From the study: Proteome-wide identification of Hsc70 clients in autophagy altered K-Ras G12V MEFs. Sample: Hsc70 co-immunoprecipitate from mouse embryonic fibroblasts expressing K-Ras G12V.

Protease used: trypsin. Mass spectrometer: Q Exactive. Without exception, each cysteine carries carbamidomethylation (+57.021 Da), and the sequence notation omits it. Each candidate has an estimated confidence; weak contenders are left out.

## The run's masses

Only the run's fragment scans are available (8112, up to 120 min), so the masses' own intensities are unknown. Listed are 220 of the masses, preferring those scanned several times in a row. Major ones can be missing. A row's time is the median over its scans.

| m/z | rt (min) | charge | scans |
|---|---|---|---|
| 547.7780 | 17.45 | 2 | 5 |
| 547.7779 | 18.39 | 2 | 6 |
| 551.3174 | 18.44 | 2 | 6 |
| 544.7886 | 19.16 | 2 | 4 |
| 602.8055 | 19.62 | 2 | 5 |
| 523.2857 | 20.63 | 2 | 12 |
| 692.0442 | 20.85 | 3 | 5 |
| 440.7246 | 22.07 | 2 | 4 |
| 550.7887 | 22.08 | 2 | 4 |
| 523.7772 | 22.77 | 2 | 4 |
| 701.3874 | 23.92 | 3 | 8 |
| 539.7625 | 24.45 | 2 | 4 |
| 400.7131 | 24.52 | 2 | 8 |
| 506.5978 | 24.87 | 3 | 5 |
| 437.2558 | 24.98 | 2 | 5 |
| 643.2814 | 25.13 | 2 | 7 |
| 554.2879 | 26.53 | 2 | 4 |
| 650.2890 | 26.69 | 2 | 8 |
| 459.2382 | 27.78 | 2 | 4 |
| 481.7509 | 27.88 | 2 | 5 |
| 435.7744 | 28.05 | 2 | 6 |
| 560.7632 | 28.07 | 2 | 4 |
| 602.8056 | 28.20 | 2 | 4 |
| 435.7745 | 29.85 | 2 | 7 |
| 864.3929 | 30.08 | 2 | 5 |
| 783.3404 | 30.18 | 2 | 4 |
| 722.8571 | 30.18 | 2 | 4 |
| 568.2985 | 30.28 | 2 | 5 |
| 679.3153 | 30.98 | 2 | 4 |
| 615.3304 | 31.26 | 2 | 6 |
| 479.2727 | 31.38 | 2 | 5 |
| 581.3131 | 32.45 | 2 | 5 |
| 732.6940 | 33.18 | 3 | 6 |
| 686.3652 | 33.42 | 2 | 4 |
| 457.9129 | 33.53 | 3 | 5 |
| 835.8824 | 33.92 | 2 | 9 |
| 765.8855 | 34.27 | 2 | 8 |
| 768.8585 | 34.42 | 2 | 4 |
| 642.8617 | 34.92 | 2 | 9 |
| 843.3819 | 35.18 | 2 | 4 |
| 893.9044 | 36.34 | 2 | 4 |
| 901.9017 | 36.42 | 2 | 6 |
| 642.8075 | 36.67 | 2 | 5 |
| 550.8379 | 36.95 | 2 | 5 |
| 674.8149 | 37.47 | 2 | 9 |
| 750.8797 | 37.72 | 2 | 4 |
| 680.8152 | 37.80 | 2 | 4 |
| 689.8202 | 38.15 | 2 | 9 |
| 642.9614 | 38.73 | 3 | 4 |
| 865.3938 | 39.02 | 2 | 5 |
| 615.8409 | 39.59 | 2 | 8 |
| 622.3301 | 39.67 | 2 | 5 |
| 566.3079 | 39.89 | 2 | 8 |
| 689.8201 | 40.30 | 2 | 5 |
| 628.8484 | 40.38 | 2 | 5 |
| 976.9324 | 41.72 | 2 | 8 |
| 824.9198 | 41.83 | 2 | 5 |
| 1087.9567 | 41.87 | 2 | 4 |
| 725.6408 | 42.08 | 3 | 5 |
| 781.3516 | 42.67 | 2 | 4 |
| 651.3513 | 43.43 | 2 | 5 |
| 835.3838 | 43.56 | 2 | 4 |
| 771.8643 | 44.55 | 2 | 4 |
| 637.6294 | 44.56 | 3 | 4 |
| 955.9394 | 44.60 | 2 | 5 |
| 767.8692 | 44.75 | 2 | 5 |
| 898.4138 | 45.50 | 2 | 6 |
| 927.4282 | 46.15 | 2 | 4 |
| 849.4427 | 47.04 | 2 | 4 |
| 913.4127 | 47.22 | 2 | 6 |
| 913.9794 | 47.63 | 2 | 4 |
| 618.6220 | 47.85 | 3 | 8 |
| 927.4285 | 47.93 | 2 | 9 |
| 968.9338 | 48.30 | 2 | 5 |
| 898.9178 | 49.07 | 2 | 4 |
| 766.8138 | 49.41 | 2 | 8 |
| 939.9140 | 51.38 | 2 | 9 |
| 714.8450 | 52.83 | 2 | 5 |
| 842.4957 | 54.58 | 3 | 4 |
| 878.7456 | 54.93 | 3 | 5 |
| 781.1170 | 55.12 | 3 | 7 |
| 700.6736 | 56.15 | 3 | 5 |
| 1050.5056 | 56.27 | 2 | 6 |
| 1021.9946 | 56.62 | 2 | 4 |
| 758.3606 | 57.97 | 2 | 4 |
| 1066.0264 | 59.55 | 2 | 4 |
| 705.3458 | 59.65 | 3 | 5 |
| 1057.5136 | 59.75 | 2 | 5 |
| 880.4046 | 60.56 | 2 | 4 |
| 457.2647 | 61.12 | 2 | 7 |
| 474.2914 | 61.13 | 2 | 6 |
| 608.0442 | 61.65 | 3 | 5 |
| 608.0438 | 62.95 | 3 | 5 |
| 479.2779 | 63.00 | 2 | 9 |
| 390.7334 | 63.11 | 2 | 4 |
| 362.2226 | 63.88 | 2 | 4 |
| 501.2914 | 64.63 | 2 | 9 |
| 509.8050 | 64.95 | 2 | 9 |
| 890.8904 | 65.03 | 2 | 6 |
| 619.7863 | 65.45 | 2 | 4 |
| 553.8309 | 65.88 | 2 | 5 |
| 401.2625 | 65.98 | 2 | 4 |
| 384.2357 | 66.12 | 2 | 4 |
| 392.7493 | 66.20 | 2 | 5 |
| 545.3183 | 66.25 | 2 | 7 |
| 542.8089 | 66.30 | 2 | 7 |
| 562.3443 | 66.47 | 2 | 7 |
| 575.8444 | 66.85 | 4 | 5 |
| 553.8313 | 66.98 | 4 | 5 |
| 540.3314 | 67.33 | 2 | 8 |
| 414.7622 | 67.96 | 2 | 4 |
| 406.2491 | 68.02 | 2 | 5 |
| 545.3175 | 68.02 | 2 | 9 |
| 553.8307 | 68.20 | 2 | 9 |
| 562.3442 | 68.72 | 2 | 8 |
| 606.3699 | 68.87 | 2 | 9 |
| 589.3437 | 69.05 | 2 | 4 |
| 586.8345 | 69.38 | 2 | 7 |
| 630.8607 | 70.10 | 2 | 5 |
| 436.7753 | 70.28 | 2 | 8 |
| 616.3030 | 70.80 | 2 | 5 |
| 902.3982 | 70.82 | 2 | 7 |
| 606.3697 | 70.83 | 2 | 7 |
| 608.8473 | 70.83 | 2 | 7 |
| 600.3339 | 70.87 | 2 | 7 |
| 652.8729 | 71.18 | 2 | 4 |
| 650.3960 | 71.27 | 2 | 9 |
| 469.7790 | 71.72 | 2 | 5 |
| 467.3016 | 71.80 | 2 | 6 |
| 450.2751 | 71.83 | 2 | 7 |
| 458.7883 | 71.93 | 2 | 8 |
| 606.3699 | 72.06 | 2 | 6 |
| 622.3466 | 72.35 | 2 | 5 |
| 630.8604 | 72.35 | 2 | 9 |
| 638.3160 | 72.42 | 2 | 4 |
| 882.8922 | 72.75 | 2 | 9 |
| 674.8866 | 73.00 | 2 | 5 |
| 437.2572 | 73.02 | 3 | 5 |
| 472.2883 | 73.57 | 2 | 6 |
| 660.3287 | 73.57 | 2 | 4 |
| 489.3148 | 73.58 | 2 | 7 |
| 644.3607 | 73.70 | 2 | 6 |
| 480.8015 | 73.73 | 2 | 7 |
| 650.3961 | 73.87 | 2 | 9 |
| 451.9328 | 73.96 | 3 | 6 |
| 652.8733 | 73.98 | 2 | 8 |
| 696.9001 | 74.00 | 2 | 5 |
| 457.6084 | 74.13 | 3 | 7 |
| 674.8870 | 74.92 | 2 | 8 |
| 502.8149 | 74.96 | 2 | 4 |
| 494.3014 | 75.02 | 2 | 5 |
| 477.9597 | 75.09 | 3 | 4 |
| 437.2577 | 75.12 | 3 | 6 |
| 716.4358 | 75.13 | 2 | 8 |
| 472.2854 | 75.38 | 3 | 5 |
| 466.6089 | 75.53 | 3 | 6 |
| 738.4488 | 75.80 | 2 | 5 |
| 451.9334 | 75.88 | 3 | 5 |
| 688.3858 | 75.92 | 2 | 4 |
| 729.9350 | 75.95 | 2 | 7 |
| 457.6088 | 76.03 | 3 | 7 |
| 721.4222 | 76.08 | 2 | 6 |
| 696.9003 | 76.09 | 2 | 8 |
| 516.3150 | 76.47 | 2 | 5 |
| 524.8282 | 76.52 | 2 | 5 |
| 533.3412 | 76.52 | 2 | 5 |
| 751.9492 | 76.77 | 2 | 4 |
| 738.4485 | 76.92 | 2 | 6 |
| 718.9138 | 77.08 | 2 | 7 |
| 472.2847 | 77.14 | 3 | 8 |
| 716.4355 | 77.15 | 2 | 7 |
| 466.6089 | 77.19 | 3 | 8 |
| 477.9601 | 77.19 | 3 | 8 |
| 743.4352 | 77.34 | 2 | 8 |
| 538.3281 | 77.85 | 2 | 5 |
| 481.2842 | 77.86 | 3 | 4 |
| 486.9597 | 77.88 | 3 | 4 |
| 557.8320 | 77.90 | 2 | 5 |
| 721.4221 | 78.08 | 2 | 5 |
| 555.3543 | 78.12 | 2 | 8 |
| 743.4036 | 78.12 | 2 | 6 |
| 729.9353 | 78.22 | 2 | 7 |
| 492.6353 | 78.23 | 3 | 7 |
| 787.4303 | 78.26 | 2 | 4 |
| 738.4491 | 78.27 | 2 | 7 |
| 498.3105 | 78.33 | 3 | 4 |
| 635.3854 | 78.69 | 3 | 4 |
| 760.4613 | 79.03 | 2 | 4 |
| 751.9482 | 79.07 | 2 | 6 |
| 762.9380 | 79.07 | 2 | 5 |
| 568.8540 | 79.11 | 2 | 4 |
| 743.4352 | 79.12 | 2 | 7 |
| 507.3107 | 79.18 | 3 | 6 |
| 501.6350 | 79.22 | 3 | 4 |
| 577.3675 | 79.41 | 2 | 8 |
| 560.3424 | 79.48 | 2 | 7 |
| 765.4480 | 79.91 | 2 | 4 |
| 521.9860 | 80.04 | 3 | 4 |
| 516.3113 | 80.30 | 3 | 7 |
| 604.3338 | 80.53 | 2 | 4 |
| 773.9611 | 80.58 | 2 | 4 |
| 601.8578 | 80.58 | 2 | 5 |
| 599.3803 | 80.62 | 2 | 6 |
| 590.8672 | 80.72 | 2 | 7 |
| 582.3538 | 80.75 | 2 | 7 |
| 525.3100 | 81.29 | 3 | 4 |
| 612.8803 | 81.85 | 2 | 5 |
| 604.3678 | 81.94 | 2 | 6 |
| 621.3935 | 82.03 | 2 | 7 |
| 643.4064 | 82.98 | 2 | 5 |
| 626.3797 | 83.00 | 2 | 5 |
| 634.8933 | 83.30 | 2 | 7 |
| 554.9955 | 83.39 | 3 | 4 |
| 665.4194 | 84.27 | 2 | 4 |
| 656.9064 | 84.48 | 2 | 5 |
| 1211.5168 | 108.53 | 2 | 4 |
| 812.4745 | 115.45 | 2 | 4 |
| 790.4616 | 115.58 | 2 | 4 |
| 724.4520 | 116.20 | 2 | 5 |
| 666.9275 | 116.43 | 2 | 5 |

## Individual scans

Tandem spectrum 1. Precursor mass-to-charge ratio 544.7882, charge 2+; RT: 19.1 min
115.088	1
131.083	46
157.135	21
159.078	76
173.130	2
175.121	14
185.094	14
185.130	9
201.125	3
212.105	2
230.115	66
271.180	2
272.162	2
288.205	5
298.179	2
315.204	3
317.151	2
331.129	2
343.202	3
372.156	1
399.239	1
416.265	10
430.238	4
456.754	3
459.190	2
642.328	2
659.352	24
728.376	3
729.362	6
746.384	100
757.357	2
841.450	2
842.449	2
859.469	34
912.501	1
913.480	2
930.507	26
First choice: QTLSGGELQR
Confidence: highly likely
Source protein: ATP-binding cassette sub-family E member 1 (Abce1, P61222)
Fragment annotation: 173.130 (internal LS-28); 175.121 (y1); 201.125 (internal LS); 212.105 (b2-18); 230.115 (b2); 315.204 (a3); 331.129 (internal SGGE); 343.202 (b3); 399.239 (y3-17); 416.265 (y3); 430.238 (b4); 642.328 (y6-17); 659.352 (y6); 728.376 (y7-18); 729.362 (y7-17); 746.384 (y7); 842.449 (y8-17); 859.469 (y8)

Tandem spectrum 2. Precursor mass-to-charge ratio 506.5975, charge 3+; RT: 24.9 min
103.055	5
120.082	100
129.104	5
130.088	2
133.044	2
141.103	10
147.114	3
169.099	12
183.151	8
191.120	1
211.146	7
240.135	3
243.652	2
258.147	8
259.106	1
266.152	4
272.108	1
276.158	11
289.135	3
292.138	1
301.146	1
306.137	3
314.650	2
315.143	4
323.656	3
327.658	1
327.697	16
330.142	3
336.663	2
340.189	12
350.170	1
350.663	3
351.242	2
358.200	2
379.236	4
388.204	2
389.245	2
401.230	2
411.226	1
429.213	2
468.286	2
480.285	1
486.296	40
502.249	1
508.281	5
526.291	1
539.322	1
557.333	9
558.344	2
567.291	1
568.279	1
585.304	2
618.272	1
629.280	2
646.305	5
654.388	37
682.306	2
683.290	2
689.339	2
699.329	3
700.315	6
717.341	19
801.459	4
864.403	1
First choice: CKVNSGAFPAPIEK
Confidence: almost certain
Fragment annotation: 120.082 (immonium F); 129.104 (y1-18); 130.088 (y1-17); 133.044 (a1); 141.103 (internal PA-28); 147.114 (y1); 169.099 (internal PA); 183.151 (internal PI-28); 211.146 (internal PI); 243.652 (y4^2); 258.147 (y2-18); 259.106 (internal NSG); 266.152 (internal PAP); 272.108 (b2-17); 276.158 (y2); 289.135 (b2); 314.650 (b6-18^2); 315.143 (b6-17^2); 323.656 (b6^2); 327.697 (y6^2); 330.142 (internal NSGA); 340.189 (internal PIE); 350.170 (b7-18^2); 350.663 (b7-17^2); 379.236 (internal PAPI); 388.204 (b3); 389.245 (y3); 401.230 (y7^2); 411.226 (internal APIE); 468.286 (y4-18); 486.296 (y4); 502.249 (b4); 508.281 (internal PAPIE); 539.322 (y5-18); 557.333 (y5); 629.280 (b6-17); 646.305 (b6); 654.388 (y6); 699.329 (b7-18); 700.315 (b7-17); 717.341 (b7); 801.459 (y7); 864.403 (b8)

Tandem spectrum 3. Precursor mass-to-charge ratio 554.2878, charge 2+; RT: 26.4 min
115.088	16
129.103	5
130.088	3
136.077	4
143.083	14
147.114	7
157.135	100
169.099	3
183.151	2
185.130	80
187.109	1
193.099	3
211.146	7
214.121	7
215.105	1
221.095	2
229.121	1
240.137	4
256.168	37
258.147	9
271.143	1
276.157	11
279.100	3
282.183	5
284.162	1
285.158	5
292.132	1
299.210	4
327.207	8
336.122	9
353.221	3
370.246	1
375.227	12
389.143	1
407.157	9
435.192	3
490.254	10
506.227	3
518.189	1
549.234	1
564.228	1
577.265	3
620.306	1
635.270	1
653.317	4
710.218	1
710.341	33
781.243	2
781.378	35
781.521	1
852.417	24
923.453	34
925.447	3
First choice: ALAAAGYDVEK
Confidence: almost certain
Source protein: Histone H1.2 (H1-2, P15864) (or a close relative)
Fragment annotation: 115.088 (internal AA-28); 129.103 (y1-18); 130.088 (y1-17); 136.077 (immonium Y); 143.083 (internal AA); 147.114 (y1); 157.135 (a2); 185.130 (b2); 187.109 (internal DV-28); 193.099 (internal GY-28); 214.121 (internal AAA); 215.105 (internal DV); 221.095 (internal GY); 229.121 (internal VE); 256.168 (b3); 258.147 (y2-18); 271.143 (internal AAAG); 276.157 (y2); 279.100 (internal YD); 292.132 (internal AGY); 299.210 (a4); 327.207 (b4); 336.122 (internal GYD); 375.227 (y3); 407.157 (internal AGYD); 435.192 (internal GYDV); 490.254 (y4); 653.317 (y5); 710.341 (y6); 781.378 (y7); 852.417 (y8); 923.453 (y9)

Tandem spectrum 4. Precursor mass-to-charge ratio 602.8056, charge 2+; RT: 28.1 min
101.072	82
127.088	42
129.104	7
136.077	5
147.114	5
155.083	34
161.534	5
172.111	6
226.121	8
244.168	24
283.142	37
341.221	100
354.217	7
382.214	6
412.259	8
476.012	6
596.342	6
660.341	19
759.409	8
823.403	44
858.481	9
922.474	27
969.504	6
First choice: GPQVYTM[+15.9949]APPK
Confidence: almost certain
Fragment annotation: 101.072 (immonium Q); 127.088 (a2); 129.104 (y1-18); 136.077 (immonium Y); 147.114 (y1); 155.083 (b2); 226.121 (internal PQ); 244.168 (y2); 283.142 (b3); 341.221 (y3); 354.217 (a4); 382.214 (b4); 412.259 (y4); 596.342 (y6-64); 660.341 (y6); 759.409 (y7-64); 823.403 (y7); 858.481 (y8-64); 922.474 (y8)

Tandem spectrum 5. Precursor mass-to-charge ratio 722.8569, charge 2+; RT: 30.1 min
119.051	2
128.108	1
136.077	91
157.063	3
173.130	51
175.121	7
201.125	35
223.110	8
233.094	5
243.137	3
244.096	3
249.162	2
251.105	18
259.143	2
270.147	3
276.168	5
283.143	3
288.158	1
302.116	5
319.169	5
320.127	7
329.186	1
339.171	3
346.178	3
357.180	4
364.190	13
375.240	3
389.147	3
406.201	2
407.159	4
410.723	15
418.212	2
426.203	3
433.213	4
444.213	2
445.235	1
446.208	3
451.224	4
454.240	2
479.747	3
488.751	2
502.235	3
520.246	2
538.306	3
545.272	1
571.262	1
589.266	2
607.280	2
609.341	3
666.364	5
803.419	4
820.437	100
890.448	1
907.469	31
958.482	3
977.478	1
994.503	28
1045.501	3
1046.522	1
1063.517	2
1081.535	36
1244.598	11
First choice: SLYSSSPGGAYVTR
Confidence: almost certain
Source protein: Vimentin (Vim, P20152)
Fragment annotation: 136.077 (immonium Y); 173.130 (a2); 175.121 (y1); 201.125 (b2); 223.110 (internal YS-28); 233.094 (internal YS-18); 251.105 (internal YS); 259.143 (y2-17); 276.168 (y2); 283.143 (internal PGGA); 346.178 (b3-18); 364.190 (b3); 375.240 (y3); 410.723 (y8^2); 433.213 (b4-18); 445.235 (y9-18^2); 446.208 (internal PGGAY); 451.224 (b4); 454.240 (y9^2); 488.751 (y10-18^2); 520.246 (b5-18); 538.306 (y4); 607.280 (b6-18); 609.341 (y5); 666.364 (y6); 803.419 (y8-17); 820.437 (y8); 890.448 (y9-17); 907.469 (y9); 977.478 (y10-17); 994.503 (y10); 1063.517 (y11-18); 1081.535 (y11); 1244.598 (y12)

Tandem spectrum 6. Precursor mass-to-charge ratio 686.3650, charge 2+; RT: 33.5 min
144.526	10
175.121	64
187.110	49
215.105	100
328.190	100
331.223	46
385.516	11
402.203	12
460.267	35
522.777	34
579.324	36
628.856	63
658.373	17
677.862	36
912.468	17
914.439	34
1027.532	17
First choice: DVLLQVEDERR
Confidence: almost certain
Source protein: Myosin-9 (Myh9, Q8VDD5)
Fragment annotation: 175.121 (y1); 187.110 (a2); 215.105 (b2); 328.190 (b3); 331.223 (y2); 402.203 (y6^2); 460.267 (y3); 522.777 (y8^2); 579.324 (y9^2); 628.856 (y10^2); 677.862 (precursor-17^2); 912.468 (b8); 914.439 (y7-17); 1027.532 (y8-17)

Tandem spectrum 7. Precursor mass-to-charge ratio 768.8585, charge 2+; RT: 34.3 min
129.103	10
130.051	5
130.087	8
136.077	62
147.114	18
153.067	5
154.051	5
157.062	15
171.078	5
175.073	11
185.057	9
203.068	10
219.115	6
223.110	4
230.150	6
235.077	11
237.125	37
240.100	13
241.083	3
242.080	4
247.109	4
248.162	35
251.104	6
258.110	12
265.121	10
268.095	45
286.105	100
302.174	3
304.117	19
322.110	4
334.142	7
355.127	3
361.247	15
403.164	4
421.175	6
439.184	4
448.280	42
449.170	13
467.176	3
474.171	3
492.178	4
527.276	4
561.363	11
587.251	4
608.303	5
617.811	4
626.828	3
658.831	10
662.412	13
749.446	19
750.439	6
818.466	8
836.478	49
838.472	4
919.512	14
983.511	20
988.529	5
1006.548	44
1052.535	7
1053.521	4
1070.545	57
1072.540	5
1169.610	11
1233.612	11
First choice: DSTYSM[+15.9949]SSTLSLTK
Confidence: almost certain
Fragment annotation: 129.103 (y1-18); 130.087 (y1-17); 136.077 (immonium Y); 147.114 (y1); 175.073 (a2); 185.057 (b2-18); 203.068 (b2); 223.110 (internal YS-28); 230.150 (y2-18); 235.077 (internal SM[+15.9949]); 237.125 (internal TY-28); 247.109 (internal TY-18); 248.162 (y2); 251.104 (internal YS); 265.121 (internal TY); 286.105 (b3-18); 302.174 (internal STL); 304.117 (b3); 322.110 (internal SM[+15.9949]S); 361.247 (y3); 439.184 (a4); 448.280 (y4); 449.170 (b4-18); 467.176 (b4); 561.363 (y5); 608.303 (y11-18^2); 658.831 (y12-18^2); 662.412 (y6); 749.446 (y7); 818.466 (y8-18); 836.478 (y8); 919.512 (y9-64); 983.511 (y9); 1006.548 (y10-64); 1052.535 (y10-18); 1053.521 (y10-17); 1070.545 (y10); 1169.610 (y11-64); 1233.612 (y11)

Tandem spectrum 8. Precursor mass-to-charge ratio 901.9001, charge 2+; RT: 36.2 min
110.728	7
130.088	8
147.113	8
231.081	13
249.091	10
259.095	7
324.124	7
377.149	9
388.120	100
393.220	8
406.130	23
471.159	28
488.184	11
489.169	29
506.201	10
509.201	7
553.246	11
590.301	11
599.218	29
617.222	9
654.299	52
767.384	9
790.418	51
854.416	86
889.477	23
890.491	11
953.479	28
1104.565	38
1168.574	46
First choice: EEM[+15.9949]TQSQVSITCM[+15.9949]VK
Confidence: almost certain
Fragment annotation: 130.088 (y1-17); 147.113 (y1); 231.081 (internal M[+15.9949]T-18); 249.091 (internal M[+15.9949]T); 259.095 (b2); 377.149 (internal M[+15.9949]TQ); 388.120 (b3-18); 393.220 (y3); 406.130 (b3); 489.169 (b4-18); 553.246 (y4); 590.301 (y5-64); 617.222 (b5-18); 654.299 (y5); 767.384 (y6); 790.418 (y7-64); 854.416 (y7); 953.479 (y8); 1168.574 (y10)

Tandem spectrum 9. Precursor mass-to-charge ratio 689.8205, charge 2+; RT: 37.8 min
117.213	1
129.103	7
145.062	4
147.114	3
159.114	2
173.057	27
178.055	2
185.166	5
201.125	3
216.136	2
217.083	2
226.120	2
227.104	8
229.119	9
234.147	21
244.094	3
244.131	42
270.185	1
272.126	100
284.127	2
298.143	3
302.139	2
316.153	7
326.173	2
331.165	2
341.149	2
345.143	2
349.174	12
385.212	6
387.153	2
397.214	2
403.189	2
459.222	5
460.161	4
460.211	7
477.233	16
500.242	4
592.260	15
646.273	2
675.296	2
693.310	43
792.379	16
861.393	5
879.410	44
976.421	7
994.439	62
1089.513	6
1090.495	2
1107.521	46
First choice: DGVLDSVTDQDSK
Confidence: almost certain
Fragment annotation: 129.103 (y1-18); 145.062 (a2); 147.114 (y1); 173.057 (b2); 201.125 (internal VT); 216.136 (y2-18); 217.083 (internal TD); 229.119 (internal LD); 234.147 (y2); 244.094 (internal DQ); 244.131 (a3); 270.185 (internal GVL); 272.126 (b3); 284.127 (internal DSV-18); 298.143 (internal LDS-18); 302.139 (internal DSV); 316.153 (internal LDS); 331.165 (y3-18); 345.143 (internal TDQ); 349.174 (y3); 385.212 (b4); 459.222 (y4-18); 460.211 (y4-17); 477.233 (y4); 500.242 (b5); 592.260 (y5); 675.296 (y6-18); 693.310 (y6); 792.379 (y7); 861.393 (y8-18); 879.410 (y8); 976.421 (y9-18); 994.439 (y9); 1089.513 (y10-18); 1090.495 (y10-17); 1107.521 (y10)

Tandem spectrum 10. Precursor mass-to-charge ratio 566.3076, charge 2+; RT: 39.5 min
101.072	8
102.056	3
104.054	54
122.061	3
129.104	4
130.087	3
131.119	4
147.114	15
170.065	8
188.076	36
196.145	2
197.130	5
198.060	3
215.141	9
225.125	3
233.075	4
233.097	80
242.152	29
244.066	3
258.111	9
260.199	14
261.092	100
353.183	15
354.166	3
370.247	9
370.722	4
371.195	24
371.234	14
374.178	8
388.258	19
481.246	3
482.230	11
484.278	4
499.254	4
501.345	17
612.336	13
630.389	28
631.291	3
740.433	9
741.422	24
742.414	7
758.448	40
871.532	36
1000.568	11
First choice: MELQEIQLK
Confidence: about even
Not ruled out: MEIQEIQLK (about even)
The sequence fits with Ile and with Leu.
Source protein: Tropomyosin alpha-1 chain (Tpm1, P58771) (or a close relative)
Fragment annotation, taking the likeliest candidate: 101.072 (immonium Q); 102.056 (immonium E); 104.054 (immonium M); 129.104 (y1-18); 130.087 (y1-17); 147.114 (y1); 233.097 (a2); 242.152 (internal LQ); 258.111 (internal QE); 260.199 (y2); 261.092 (b2); 353.183 (internal ELQ-18); 370.247 (y3-18); 370.722 (y6-18^2); 371.195 (internal ELQ); 371.234 (y3-17); 374.178 (b3); 388.258 (y3); 484.278 (internal LQEI); 499.254 (internal QEIQ); 501.345 (y4); 630.389 (y5); 740.433 (y6-18); 741.422 (y6-17); 758.448 (y6); 871.532 (y7); 1000.568 (y8)

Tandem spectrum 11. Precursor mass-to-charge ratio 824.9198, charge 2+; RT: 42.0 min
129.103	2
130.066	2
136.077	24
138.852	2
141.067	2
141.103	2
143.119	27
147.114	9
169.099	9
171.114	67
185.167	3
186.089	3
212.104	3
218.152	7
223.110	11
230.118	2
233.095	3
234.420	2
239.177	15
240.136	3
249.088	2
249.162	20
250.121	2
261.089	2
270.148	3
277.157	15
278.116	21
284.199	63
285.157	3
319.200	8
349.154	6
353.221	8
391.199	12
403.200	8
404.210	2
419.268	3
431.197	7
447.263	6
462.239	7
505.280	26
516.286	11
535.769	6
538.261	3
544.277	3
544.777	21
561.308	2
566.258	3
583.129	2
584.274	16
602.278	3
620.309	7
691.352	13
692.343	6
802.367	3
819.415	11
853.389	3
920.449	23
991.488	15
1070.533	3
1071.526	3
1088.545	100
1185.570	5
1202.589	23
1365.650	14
First choice: AVIYNPATQADWTAK
Confidence: almost certain
Source protein: Myosin-10 (Myh10, Q61879)
Fragment annotation: 129.103 (y1-18); 136.077 (immonium Y); 141.103 (internal PA-28); 143.119 (a2); 147.114 (y1); 169.099 (internal PA); 171.114 (b2); 212.104 (internal NP); 218.152 (y2); 249.162 (internal IY-28); 250.121 (internal YN-28); 270.148 (internal PAT); 277.157 (internal IY); 278.116 (internal YN); 284.199 (b3); 319.200 (y3); 391.199 (internal IYN); 419.268 (a4); 447.263 (b4); 505.280 (y4); 535.769 (y10-18^2); 544.277 (b5-17); 544.777 (y10^2); 561.308 (b5); 584.274 (internal PATQAD); 620.309 (y5); 691.352 (y6); 920.449 (y8); 991.488 (y9); 1070.533 (y10-18); 1071.526 (y10-17); 1088.545 (y10); 1185.570 (y11-17); 1202.589 (y11); 1365.650 (y12)

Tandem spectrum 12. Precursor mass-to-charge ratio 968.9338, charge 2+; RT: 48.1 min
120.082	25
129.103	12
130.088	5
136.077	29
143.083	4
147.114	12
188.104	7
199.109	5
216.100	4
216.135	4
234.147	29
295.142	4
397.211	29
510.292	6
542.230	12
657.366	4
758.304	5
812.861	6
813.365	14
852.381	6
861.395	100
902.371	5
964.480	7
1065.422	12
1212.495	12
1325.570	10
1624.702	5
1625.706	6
First choice: NTPPTMDTDGSYFLYSK
Confidence: almost certain
Fragment annotation: 120.082 (immonium F); 129.103 (y1-18); 130.088 (y1-17); 136.077 (immonium Y); 147.114 (y1); 188.104 (a2); 199.109 (internal TP); 216.100 (b2); 216.135 (y2-18); 234.147 (y2); 295.142 (b3-18); 397.211 (y3); 510.292 (y4); 542.230 (internal PPTMD); 657.366 (y5); 812.861 (y14^2); 852.381 (y15-18^2); 861.395 (y15^2); 964.480 (y8); 1624.702 (y14); 1625.706 (y14 isotope)

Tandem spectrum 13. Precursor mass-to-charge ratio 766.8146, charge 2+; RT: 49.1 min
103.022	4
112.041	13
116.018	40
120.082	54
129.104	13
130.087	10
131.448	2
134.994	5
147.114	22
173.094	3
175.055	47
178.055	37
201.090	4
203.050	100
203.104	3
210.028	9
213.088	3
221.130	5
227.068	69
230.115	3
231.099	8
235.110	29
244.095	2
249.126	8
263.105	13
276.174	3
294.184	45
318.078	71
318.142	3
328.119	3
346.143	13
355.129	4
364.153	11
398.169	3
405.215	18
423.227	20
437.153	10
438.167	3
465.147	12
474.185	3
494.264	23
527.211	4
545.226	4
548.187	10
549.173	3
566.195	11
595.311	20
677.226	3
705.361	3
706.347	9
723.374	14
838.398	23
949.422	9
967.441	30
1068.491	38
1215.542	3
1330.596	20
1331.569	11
First choice: [+42.0106]-CDFTEDQTAEFK
Confidence: almost certain
Source protein: Myosin light polypeptide 6 (Myl6, Q60605)
Fragment annotation: 120.082 (immonium F); 129.104 (y1-18); 130.087 (y1-17); 147.114 (y1); 173.094 (internal TA); 175.055 (a1); 201.090 (internal AE); 203.050 (b1); 203.104 (internal TE-28); 213.088 (internal TE-18); 221.130 (internal FT-28); 230.115 (internal QT); 231.099 (internal TE); 235.110 (internal DF-28); 244.095 (internal DQ); 249.126 (internal FT); 263.105 (internal DF); 276.174 (y2-18); 294.184 (y2); 318.078 (b2); 346.143 (internal DFT-18); 364.153 (internal DFT); 405.215 (y3-18); 423.227 (y3); 437.153 (a3); 465.147 (b3); 474.185 (internal TEDQ); 494.264 (y4); 548.187 (b4-18); 566.195 (b4); 595.311 (y5); 677.226 (b5-18); 705.361 (y6-18); 706.347 (y6-17); 723.374 (y6); 838.398 (y7); 967.441 (y8); 1068.491 (y9); 1330.596 (y11)

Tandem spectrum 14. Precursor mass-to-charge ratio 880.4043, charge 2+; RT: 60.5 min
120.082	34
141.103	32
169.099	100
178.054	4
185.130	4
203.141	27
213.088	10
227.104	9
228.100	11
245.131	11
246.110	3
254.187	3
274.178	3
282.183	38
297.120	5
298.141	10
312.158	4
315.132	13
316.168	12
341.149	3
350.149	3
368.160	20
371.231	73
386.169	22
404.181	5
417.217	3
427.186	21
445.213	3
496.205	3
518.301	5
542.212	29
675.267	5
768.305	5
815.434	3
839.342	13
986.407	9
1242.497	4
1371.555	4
First choice: SSASAPDVDDPEAFPALA
Confidence: highly likely
Source protein: SERPINE1 mRNA-binding protein 1 (Serbp1, Q9CY58)
Fragment annotation: 120.082 (immonium F); 185.130 (y2-18); 203.141 (y2); 228.100 (b3-18); 246.110 (b3); 274.178 (y3); 282.183 (internal PAL); 298.141 (internal PEA); 312.158 (internal PDV); 315.132 (b4-18); 316.168 (internal AFP); 371.231 (y4); 386.169 (b5-18); 404.181 (b5); 427.186 (internal PDVD); 445.213 (internal PEAF); 518.301 (y5); 542.212 (internal PDVDD); 815.434 (y8)

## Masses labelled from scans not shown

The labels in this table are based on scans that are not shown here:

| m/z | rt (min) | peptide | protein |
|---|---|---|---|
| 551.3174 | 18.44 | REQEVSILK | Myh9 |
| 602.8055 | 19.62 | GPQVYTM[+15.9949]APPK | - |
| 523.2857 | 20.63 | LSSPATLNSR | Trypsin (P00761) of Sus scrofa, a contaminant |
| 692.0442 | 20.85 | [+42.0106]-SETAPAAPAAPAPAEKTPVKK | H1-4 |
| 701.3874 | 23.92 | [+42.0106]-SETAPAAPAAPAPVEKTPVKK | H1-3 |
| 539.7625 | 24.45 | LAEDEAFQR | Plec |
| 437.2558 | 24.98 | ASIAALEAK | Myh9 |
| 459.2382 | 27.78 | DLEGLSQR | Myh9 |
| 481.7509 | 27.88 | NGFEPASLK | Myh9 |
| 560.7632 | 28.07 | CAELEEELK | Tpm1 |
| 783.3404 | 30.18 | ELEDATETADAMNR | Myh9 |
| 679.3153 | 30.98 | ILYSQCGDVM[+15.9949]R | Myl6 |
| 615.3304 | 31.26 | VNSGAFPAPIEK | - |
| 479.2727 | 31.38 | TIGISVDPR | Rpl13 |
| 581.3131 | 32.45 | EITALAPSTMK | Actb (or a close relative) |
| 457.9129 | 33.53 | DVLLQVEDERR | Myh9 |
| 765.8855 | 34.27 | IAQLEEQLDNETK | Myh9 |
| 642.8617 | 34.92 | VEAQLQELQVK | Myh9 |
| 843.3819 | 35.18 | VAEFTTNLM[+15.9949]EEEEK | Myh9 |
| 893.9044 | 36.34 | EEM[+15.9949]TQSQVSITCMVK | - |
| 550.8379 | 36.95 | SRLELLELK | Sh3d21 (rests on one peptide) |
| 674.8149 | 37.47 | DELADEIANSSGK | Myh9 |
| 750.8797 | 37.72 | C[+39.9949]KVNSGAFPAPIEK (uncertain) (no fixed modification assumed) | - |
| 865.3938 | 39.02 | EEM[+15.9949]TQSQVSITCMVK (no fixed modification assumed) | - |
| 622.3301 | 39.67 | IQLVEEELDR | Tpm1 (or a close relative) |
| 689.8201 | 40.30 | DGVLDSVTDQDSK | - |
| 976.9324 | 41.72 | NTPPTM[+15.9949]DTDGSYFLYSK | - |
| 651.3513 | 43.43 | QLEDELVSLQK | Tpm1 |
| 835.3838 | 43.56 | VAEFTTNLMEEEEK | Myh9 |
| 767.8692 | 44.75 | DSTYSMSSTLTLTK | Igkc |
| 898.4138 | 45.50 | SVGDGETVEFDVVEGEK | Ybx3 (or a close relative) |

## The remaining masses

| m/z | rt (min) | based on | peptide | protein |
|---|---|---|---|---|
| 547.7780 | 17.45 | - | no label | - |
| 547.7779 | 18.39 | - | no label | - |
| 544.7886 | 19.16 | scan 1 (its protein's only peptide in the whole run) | QTLSGGELQR | Abce1 (rests on one peptide) |
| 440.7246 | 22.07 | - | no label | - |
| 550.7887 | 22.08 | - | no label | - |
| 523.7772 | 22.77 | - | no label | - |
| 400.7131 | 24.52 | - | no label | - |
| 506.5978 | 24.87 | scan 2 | CKVNSGAFPAPIEK | - |
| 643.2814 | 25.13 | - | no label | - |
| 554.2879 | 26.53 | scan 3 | ALAAAGYDVEK | H1-2 (or a close relative) |
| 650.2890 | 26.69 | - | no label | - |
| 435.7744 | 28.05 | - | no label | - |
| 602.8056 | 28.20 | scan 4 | GPQVYTM[+15.9949]APPK | - |
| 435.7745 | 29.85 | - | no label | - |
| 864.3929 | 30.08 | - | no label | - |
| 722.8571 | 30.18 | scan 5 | SLYSSSPGGAYVTR | Vim |
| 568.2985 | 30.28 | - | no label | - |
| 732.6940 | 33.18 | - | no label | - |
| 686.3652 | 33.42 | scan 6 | DVLLQVEDERR | Myh9 |
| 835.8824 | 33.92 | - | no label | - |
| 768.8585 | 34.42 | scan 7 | DSTYSM[+15.9949]SSTLSLTK | - |
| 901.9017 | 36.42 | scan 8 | EEM[+15.9949]TQSQVSITCM[+15.9949]VK | - |
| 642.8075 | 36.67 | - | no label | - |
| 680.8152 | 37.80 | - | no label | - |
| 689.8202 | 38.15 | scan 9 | DGVLDSVTDQDSK | - |
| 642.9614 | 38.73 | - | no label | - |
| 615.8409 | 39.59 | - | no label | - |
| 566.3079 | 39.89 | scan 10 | MELQEIQLK (I or L uncertain) | Tpm1 (or a close relative) |
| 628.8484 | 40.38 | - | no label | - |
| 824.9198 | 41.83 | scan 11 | AVIYNPATQADWTAK | Myh10 |
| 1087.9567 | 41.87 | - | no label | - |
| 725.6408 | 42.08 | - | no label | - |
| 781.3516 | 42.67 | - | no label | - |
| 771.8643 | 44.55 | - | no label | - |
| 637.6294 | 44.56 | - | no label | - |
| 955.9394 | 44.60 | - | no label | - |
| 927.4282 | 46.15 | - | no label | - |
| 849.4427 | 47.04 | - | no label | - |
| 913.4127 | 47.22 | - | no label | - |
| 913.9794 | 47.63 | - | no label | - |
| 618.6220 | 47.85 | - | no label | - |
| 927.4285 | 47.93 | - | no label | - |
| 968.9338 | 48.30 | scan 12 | NTPPTMDTDGSYFLYSK | - |
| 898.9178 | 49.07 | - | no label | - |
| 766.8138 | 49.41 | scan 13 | [+42.0106]-CDFTEDQTAEFK | Myl6 |
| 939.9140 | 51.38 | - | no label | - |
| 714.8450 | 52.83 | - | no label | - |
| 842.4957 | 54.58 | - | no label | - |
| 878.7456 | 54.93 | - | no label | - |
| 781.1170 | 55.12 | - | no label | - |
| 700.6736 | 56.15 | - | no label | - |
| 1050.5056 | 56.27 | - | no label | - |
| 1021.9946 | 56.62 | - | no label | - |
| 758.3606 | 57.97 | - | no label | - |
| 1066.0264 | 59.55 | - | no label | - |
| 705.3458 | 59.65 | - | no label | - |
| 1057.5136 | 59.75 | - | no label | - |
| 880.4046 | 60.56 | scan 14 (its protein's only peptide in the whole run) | SSASAPDVDDPEAFPALA | Serbp1 (rests on one peptide) |
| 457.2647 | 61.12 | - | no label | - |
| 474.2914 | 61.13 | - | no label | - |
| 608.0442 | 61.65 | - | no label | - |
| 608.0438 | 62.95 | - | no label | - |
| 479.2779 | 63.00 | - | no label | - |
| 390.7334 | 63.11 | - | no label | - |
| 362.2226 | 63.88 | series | likely an ethoxylated polymer, one of a series with steps of C2H4O | - |
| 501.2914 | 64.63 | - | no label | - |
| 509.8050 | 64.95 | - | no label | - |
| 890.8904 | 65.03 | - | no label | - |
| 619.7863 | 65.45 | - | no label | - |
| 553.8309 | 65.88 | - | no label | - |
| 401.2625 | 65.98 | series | likely an ethoxylated polymer, one of a series with steps of C2H4O | - |
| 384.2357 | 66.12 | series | likely an ethoxylated polymer, one of a series with steps of C2H4O | - |
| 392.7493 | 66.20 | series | likely an ethoxylated polymer, one of a series with steps of C2H4O | - |
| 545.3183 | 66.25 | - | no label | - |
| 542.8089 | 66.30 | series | likely an ethoxylated polymer, one of a series with steps of C2H4O | - |
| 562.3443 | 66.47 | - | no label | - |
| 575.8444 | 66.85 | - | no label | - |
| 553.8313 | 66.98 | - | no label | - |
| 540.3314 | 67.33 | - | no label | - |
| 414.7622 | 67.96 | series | likely an ethoxylated polymer, one of a series with steps of C2H4O | - |
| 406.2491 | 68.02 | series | likely an ethoxylated polymer, one of a series with steps of C2H4O | - |
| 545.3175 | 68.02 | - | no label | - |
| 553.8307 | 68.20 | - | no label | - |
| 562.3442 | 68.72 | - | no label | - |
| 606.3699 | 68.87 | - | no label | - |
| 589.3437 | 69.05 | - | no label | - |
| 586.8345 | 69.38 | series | likely an ethoxylated polymer, one of a series with steps of C2H4O | - |
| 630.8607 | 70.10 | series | likely an ethoxylated polymer, one of a series with steps of C2H4O | - |
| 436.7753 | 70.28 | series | likely an ethoxylated polymer, one of a series with steps of C2H4O | - |
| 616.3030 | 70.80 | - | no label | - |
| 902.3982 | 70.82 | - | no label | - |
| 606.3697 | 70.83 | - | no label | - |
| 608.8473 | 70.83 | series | likely an ethoxylated polymer, one of a series with steps of C2H4O | - |
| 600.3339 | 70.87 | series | likely an ethoxylated polymer, one of a series with steps of C2H4O | - |
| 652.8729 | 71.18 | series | likely an ethoxylated polymer, one of a series with steps of C2H4O | - |
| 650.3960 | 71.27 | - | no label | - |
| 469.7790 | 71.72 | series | likely an ethoxylated polymer, one of a series with steps of C2H4O | - |
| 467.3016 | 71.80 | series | likely an ethoxylated polymer, one of a series with steps of C2H4O | - |
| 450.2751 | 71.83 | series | likely an ethoxylated polymer, one of a series with steps of C2H4O | - |
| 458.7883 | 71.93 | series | likely an ethoxylated polymer, one of a series with steps of C2H4O | - |
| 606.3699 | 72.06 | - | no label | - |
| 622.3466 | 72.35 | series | likely an ethoxylated polymer, one of a series with steps of C2H4O | - |
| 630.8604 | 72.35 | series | likely an ethoxylated polymer, one of a series with steps of C2H4O | - |
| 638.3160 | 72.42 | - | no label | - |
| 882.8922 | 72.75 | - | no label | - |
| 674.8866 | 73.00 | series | likely an ethoxylated polymer, one of a series with steps of C2H4O | - |
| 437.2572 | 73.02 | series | likely an ethoxylated polymer, one of a series with steps of C2H4O | - |
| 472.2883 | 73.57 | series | likely an ethoxylated polymer, one of a series with steps of C2H4O | - |
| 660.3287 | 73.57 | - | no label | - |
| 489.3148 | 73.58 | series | likely an ethoxylated polymer, one of a series with steps of C2H4O | - |
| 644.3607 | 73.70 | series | likely an ethoxylated polymer, one of a series with steps of C2H4O | - |
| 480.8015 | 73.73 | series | likely an ethoxylated polymer, one of a series with steps of C2H4O | - |
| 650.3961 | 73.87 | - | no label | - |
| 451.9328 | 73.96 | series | likely an ethoxylated polymer, one of a series with steps of C2H4O | - |
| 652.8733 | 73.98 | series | likely an ethoxylated polymer, one of a series with steps of C2H4O | - |
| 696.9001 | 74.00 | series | likely an ethoxylated polymer, one of a series with steps of C2H4O | - |
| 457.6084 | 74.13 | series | likely an ethoxylated polymer, one of a series with steps of C2H4O | - |
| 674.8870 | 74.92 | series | likely an ethoxylated polymer, one of a series with steps of C2H4O | - |
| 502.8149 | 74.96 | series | likely an ethoxylated polymer, one of a series with steps of C2H4O | - |
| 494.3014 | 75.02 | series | likely an ethoxylated polymer, one of a series with steps of C2H4O | - |
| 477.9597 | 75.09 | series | likely an ethoxylated polymer, one of a series with steps of C2H4O | - |
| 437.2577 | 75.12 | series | likely an ethoxylated polymer, one of a series with steps of C2H4O | - |
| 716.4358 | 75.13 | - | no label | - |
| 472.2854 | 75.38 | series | likely an ethoxylated polymer, one of a series with steps of C2H4O | - |
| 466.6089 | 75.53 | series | likely an ethoxylated polymer, one of a series with steps of C2H4O | - |
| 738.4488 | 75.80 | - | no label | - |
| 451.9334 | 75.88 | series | likely an ethoxylated polymer, one of a series with steps of C2H4O | - |
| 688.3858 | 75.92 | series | likely an ethoxylated polymer, one of a series with steps of C2H4O | - |
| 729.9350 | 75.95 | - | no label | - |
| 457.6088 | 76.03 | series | likely an ethoxylated polymer, one of a series with steps of C2H4O | - |
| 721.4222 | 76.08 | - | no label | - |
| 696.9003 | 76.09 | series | likely an ethoxylated polymer, one of a series with steps of C2H4O | - |
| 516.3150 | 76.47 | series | likely an ethoxylated polymer, one of a series with steps of C2H4O | - |
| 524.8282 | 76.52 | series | likely an ethoxylated polymer, one of a series with steps of C2H4O | - |
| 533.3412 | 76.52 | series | likely an ethoxylated polymer, one of a series with steps of C2H4O | - |
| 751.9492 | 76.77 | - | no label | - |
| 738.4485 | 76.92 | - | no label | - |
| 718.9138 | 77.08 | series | likely an ethoxylated polymer, one of a series with steps of C2H4O | - |
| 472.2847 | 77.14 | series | likely an ethoxylated polymer, one of a series with steps of C2H4O | - |
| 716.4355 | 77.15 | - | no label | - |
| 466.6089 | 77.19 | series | likely an ethoxylated polymer, one of a series with steps of C2H4O | - |
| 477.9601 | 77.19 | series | likely an ethoxylated polymer, one of a series with steps of C2H4O | - |
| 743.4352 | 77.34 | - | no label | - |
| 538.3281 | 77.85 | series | likely an ethoxylated polymer, one of a series with steps of C2H4O | - |
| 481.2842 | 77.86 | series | likely an ethoxylated polymer, one of a series with steps of C2H4O | - |
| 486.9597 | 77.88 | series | likely an ethoxylated polymer, one of a series with steps of C2H4O | - |
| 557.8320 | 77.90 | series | likely an ethoxylated polymer, one of a series with steps of C2H4O | - |
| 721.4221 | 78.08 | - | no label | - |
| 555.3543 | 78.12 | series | likely an ethoxylated polymer, one of a series with steps of C2H4O | - |
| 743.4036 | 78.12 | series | likely an ethoxylated polymer, one of a series with steps of C2H4O | - |
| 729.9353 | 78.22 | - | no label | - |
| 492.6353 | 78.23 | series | likely an ethoxylated polymer, one of a series with steps of C2H4O | - |
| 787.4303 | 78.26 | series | likely an ethoxylated polymer, one of a series with steps of C2H4O | - |
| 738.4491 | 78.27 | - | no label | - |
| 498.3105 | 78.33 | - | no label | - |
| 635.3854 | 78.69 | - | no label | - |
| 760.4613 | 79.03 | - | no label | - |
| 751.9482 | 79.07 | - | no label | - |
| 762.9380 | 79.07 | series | likely an ethoxylated polymer, one of a series with steps of C2H4O | - |
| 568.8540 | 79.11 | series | likely an ethoxylated polymer, one of a series with steps of C2H4O | - |
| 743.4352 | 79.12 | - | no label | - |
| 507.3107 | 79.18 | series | likely an ethoxylated polymer, one of a series with steps of C2H4O | - |
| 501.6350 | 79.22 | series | likely an ethoxylated polymer, one of a series with steps of C2H4O | - |
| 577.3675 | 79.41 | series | likely an ethoxylated polymer, one of a series with steps of C2H4O | - |
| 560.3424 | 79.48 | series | likely an ethoxylated polymer, one of a series with steps of C2H4O | - |
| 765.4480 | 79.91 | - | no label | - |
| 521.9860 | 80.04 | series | likely an ethoxylated polymer, one of a series with steps of C2H4O | - |
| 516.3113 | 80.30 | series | likely an ethoxylated polymer, one of a series with steps of C2H4O | - |
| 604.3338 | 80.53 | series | likely an ethoxylated polymer, one of a series with steps of C2H4O | - |
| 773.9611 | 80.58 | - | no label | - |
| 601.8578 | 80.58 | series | likely an ethoxylated polymer, one of a series with steps of C2H4O | - |
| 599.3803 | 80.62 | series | likely an ethoxylated polymer, one of a series with steps of C2H4O | - |
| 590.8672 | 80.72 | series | likely an ethoxylated polymer, one of a series with steps of C2H4O | - |
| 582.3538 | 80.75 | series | likely an ethoxylated polymer, one of a series with steps of C2H4O | - |
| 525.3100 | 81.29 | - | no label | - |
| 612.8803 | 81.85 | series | likely an ethoxylated polymer, one of a series with steps of C2H4O | - |
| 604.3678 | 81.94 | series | likely an ethoxylated polymer, one of a series with steps of C2H4O | - |
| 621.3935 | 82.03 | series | likely an ethoxylated polymer, one of a series with steps of C2H4O | - |
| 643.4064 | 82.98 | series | likely an ethoxylated polymer, one of a series with steps of C2H4O | - |
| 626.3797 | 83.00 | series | likely an ethoxylated polymer, one of a series with steps of C2H4O | - |
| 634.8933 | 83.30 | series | likely an ethoxylated polymer, one of a series with steps of C2H4O | - |
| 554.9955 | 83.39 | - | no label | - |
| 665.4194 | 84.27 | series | likely an ethoxylated polymer, one of a series with steps of C2H4O | - |
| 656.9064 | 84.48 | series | likely an ethoxylated polymer, one of a series with steps of C2H4O | - |
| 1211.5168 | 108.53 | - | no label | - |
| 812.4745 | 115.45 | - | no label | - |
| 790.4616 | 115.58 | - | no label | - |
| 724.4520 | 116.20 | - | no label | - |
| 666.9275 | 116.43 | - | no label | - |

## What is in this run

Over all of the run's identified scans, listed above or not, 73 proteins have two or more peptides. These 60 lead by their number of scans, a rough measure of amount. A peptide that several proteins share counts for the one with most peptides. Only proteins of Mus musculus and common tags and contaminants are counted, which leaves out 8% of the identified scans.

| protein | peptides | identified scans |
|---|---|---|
| Myosin-9 (Myh9, Q8VDD5) | 70 | 150 |
| Actin, cytoplasmic 1 (Actb, P60710) | 17 | 78 |
| Plectin (Plec, Q9QXS1) | 26 | 31 |
| Trypsin (P00761, Sus scrofa), a common contaminant | 6 | 26 |
| Myosin-10 (Myh10, Q61879) | 17 | 25 |
| Tropomyosin alpha-1 chain (Tpm1, P58771) | 9 | 22 |
| Myosin light polypeptide 6 (Myl6, Q60605) | 5 | 20 |
| AHNAK nucleoprotein (Ahnak, E9Q616) | 15 | 18 |
| Histone H1.2 (H1-2, P15864) | 10 | 16 |
| THO complex subunit 4 (Alyref, O08583) (or a close relative) | 3 | 16 |
| Vimentin (Vim, P20152) | 10 | 13 |
| Myosin phosphatase Rho-interacting protein (Mprip, P97434) | 9 | 12 |
| Heat shock cognate 71 kDa protein (Hspa8, P63017) | 7 | 12 |
| Isoform 2 of Tropomyosin alpha-3 chain (Tpm3, P21107-2) (or a close relative) | 8 | 11 |
| Y-box-binding protein 3 (Ybx3, Q9JKB3) | 5 | 11 |
| Keratin, type II cytoskeletal 1 (KRT1, P04264, Homo sapiens), a common contaminant | 9 | 10 |
| Histone H1.5 (H1-5, P43276) | 6 | 9 |
| Immunoglobulin kappa constant (Igkc, P01837) | 5 | 9 |
| Histone H1.4 (H1-4, P43274) | 4 | 9 |
| Albumin (ALB, P02769, Bos taurus), a common contaminant | 5 | 8 |
| Histone H1.3 (H1-3, P43277) | 3 | 8 |
| Keratin, type I cytoskeletal 9 (KRT9, P35527, Homo sapiens), a common contaminant | 6 | 7 |
| Large ribosomal subunit protein P2 (Rplp2, P99027) | 4 | 7 |
| Filamin-A (Flna, Q8BTM8) | 5 | 6 |
| Protein phosphatase 1 regulatory subunit 12A (Ppp1r12a, Q9DBR7) | 5 | 6 |
| LIM domain and actin-binding protein 1 (Lima1, Q9ERG0) | 4 | 6 |
| Tropomyosin alpha-4 chain (Tpm4, Q6IRU2) | 4 | 6 |
| LIM domain only 7 (Lmo7, A0AAQ4VMV9) | 5 | 5 |
| Moesin (Msn, P26041) | 4 | 5 |
| Cofilin-1 (Cfl1, P18760) | 3 | 5 |
| Elongation factor 1-alpha 1 (Eef1a1, P10126) | 3 | 5 |
| Peptidyl-prolyl cis-trans isomerase A (Ppia, P17742) | 3 | 5 |
| High mobility group protein HMGI-C (Hmga2, P52927) | 2 | 5 |
| Keratin, type II cytoskeletal 2 epidermal (KRT2, P35908, Homo sapiens), a common contaminant | 4 | 4 |
| Large ribosomal subunit protein eL28 (Rpl28, P41105) | 3 | 4 |
| Prothymosin alpha (Ptma, P26350) | 3 | 4 |
| Small ribosomal subunit protein eS28 (Rps28, P62858) | 2 | 4 |
| Tropomyosin beta chain (Tpm2, P58774) | 2 | 4 |
| Supervillin (Svil, Q8K4L3) | 2 | 4 |
| RNA-binding protein FUS (Fus, P56959) | 3 | 3 |
| Leucine-rich repeat flightless-interacting protein 2 (Lrrfip2, Q91WK0) | 3 | 3 |
| BAG family molecular chaperone regulator 3 (Bag3, Q9JLV1) | 3 | 3 |
| Myosin regulatory light chain 12B (Myl12b, Q3THE2) | 3 | 3 |
| Large ribosomal subunit protein uL24 (Rpl26, P61255) | 3 | 3 |
| Polymerase delta-interacting protein 3 (Poldip3, Q8BG81) | 2 | 3 |
| Elongation factor 2 (Eef2, P58252) | 2 | 3 |
| Large ribosomal subunit protein eL8 (Rpl7a, P12970) | 2 | 3 |
| Large ribosomal subunit protein eL31 (Rpl31, P62900) | 2 | 3 |
| Drebrin (Dbn1, Q9QXS6) | 2 | 3 |
| Actin-related protein 3 (Actr3, Q99JY9) | 2 | 3 |
| Actin-related protein 2 (Actr2, P61161) | 2 | 3 |
| Heterogeneous nuclear ribonucleoprotein A/B (Hnrnpab, Q99020) | 2 | 3 |
| Large ribosomal subunit protein eL13 (Rpl13, P47963) | 2 | 3 |
| Keratin, type I cytoskeletal 10 (KRT10, P13645, Homo sapiens), a common contaminant | 2 | 3 |
| Beta-casein (CSN2, P02666, Bos taurus), a common contaminant | 2 | 3 |
| MAb 31C6 heavy chain (HC, A0A0B6VMB2) | 2 | 3 |
| Tropomyosin 1, alpha (Tpm1, E9Q455) | 2 | 3 |
| Coronin-1B (Coro1b, Q9WUM3) | 2 | 2 |
| Coronin-1C (Coro1c, Q9WUM4) | 2 | 2 |
| Cytospin-A (Specc1l, Q2KN98) | 2 | 2 |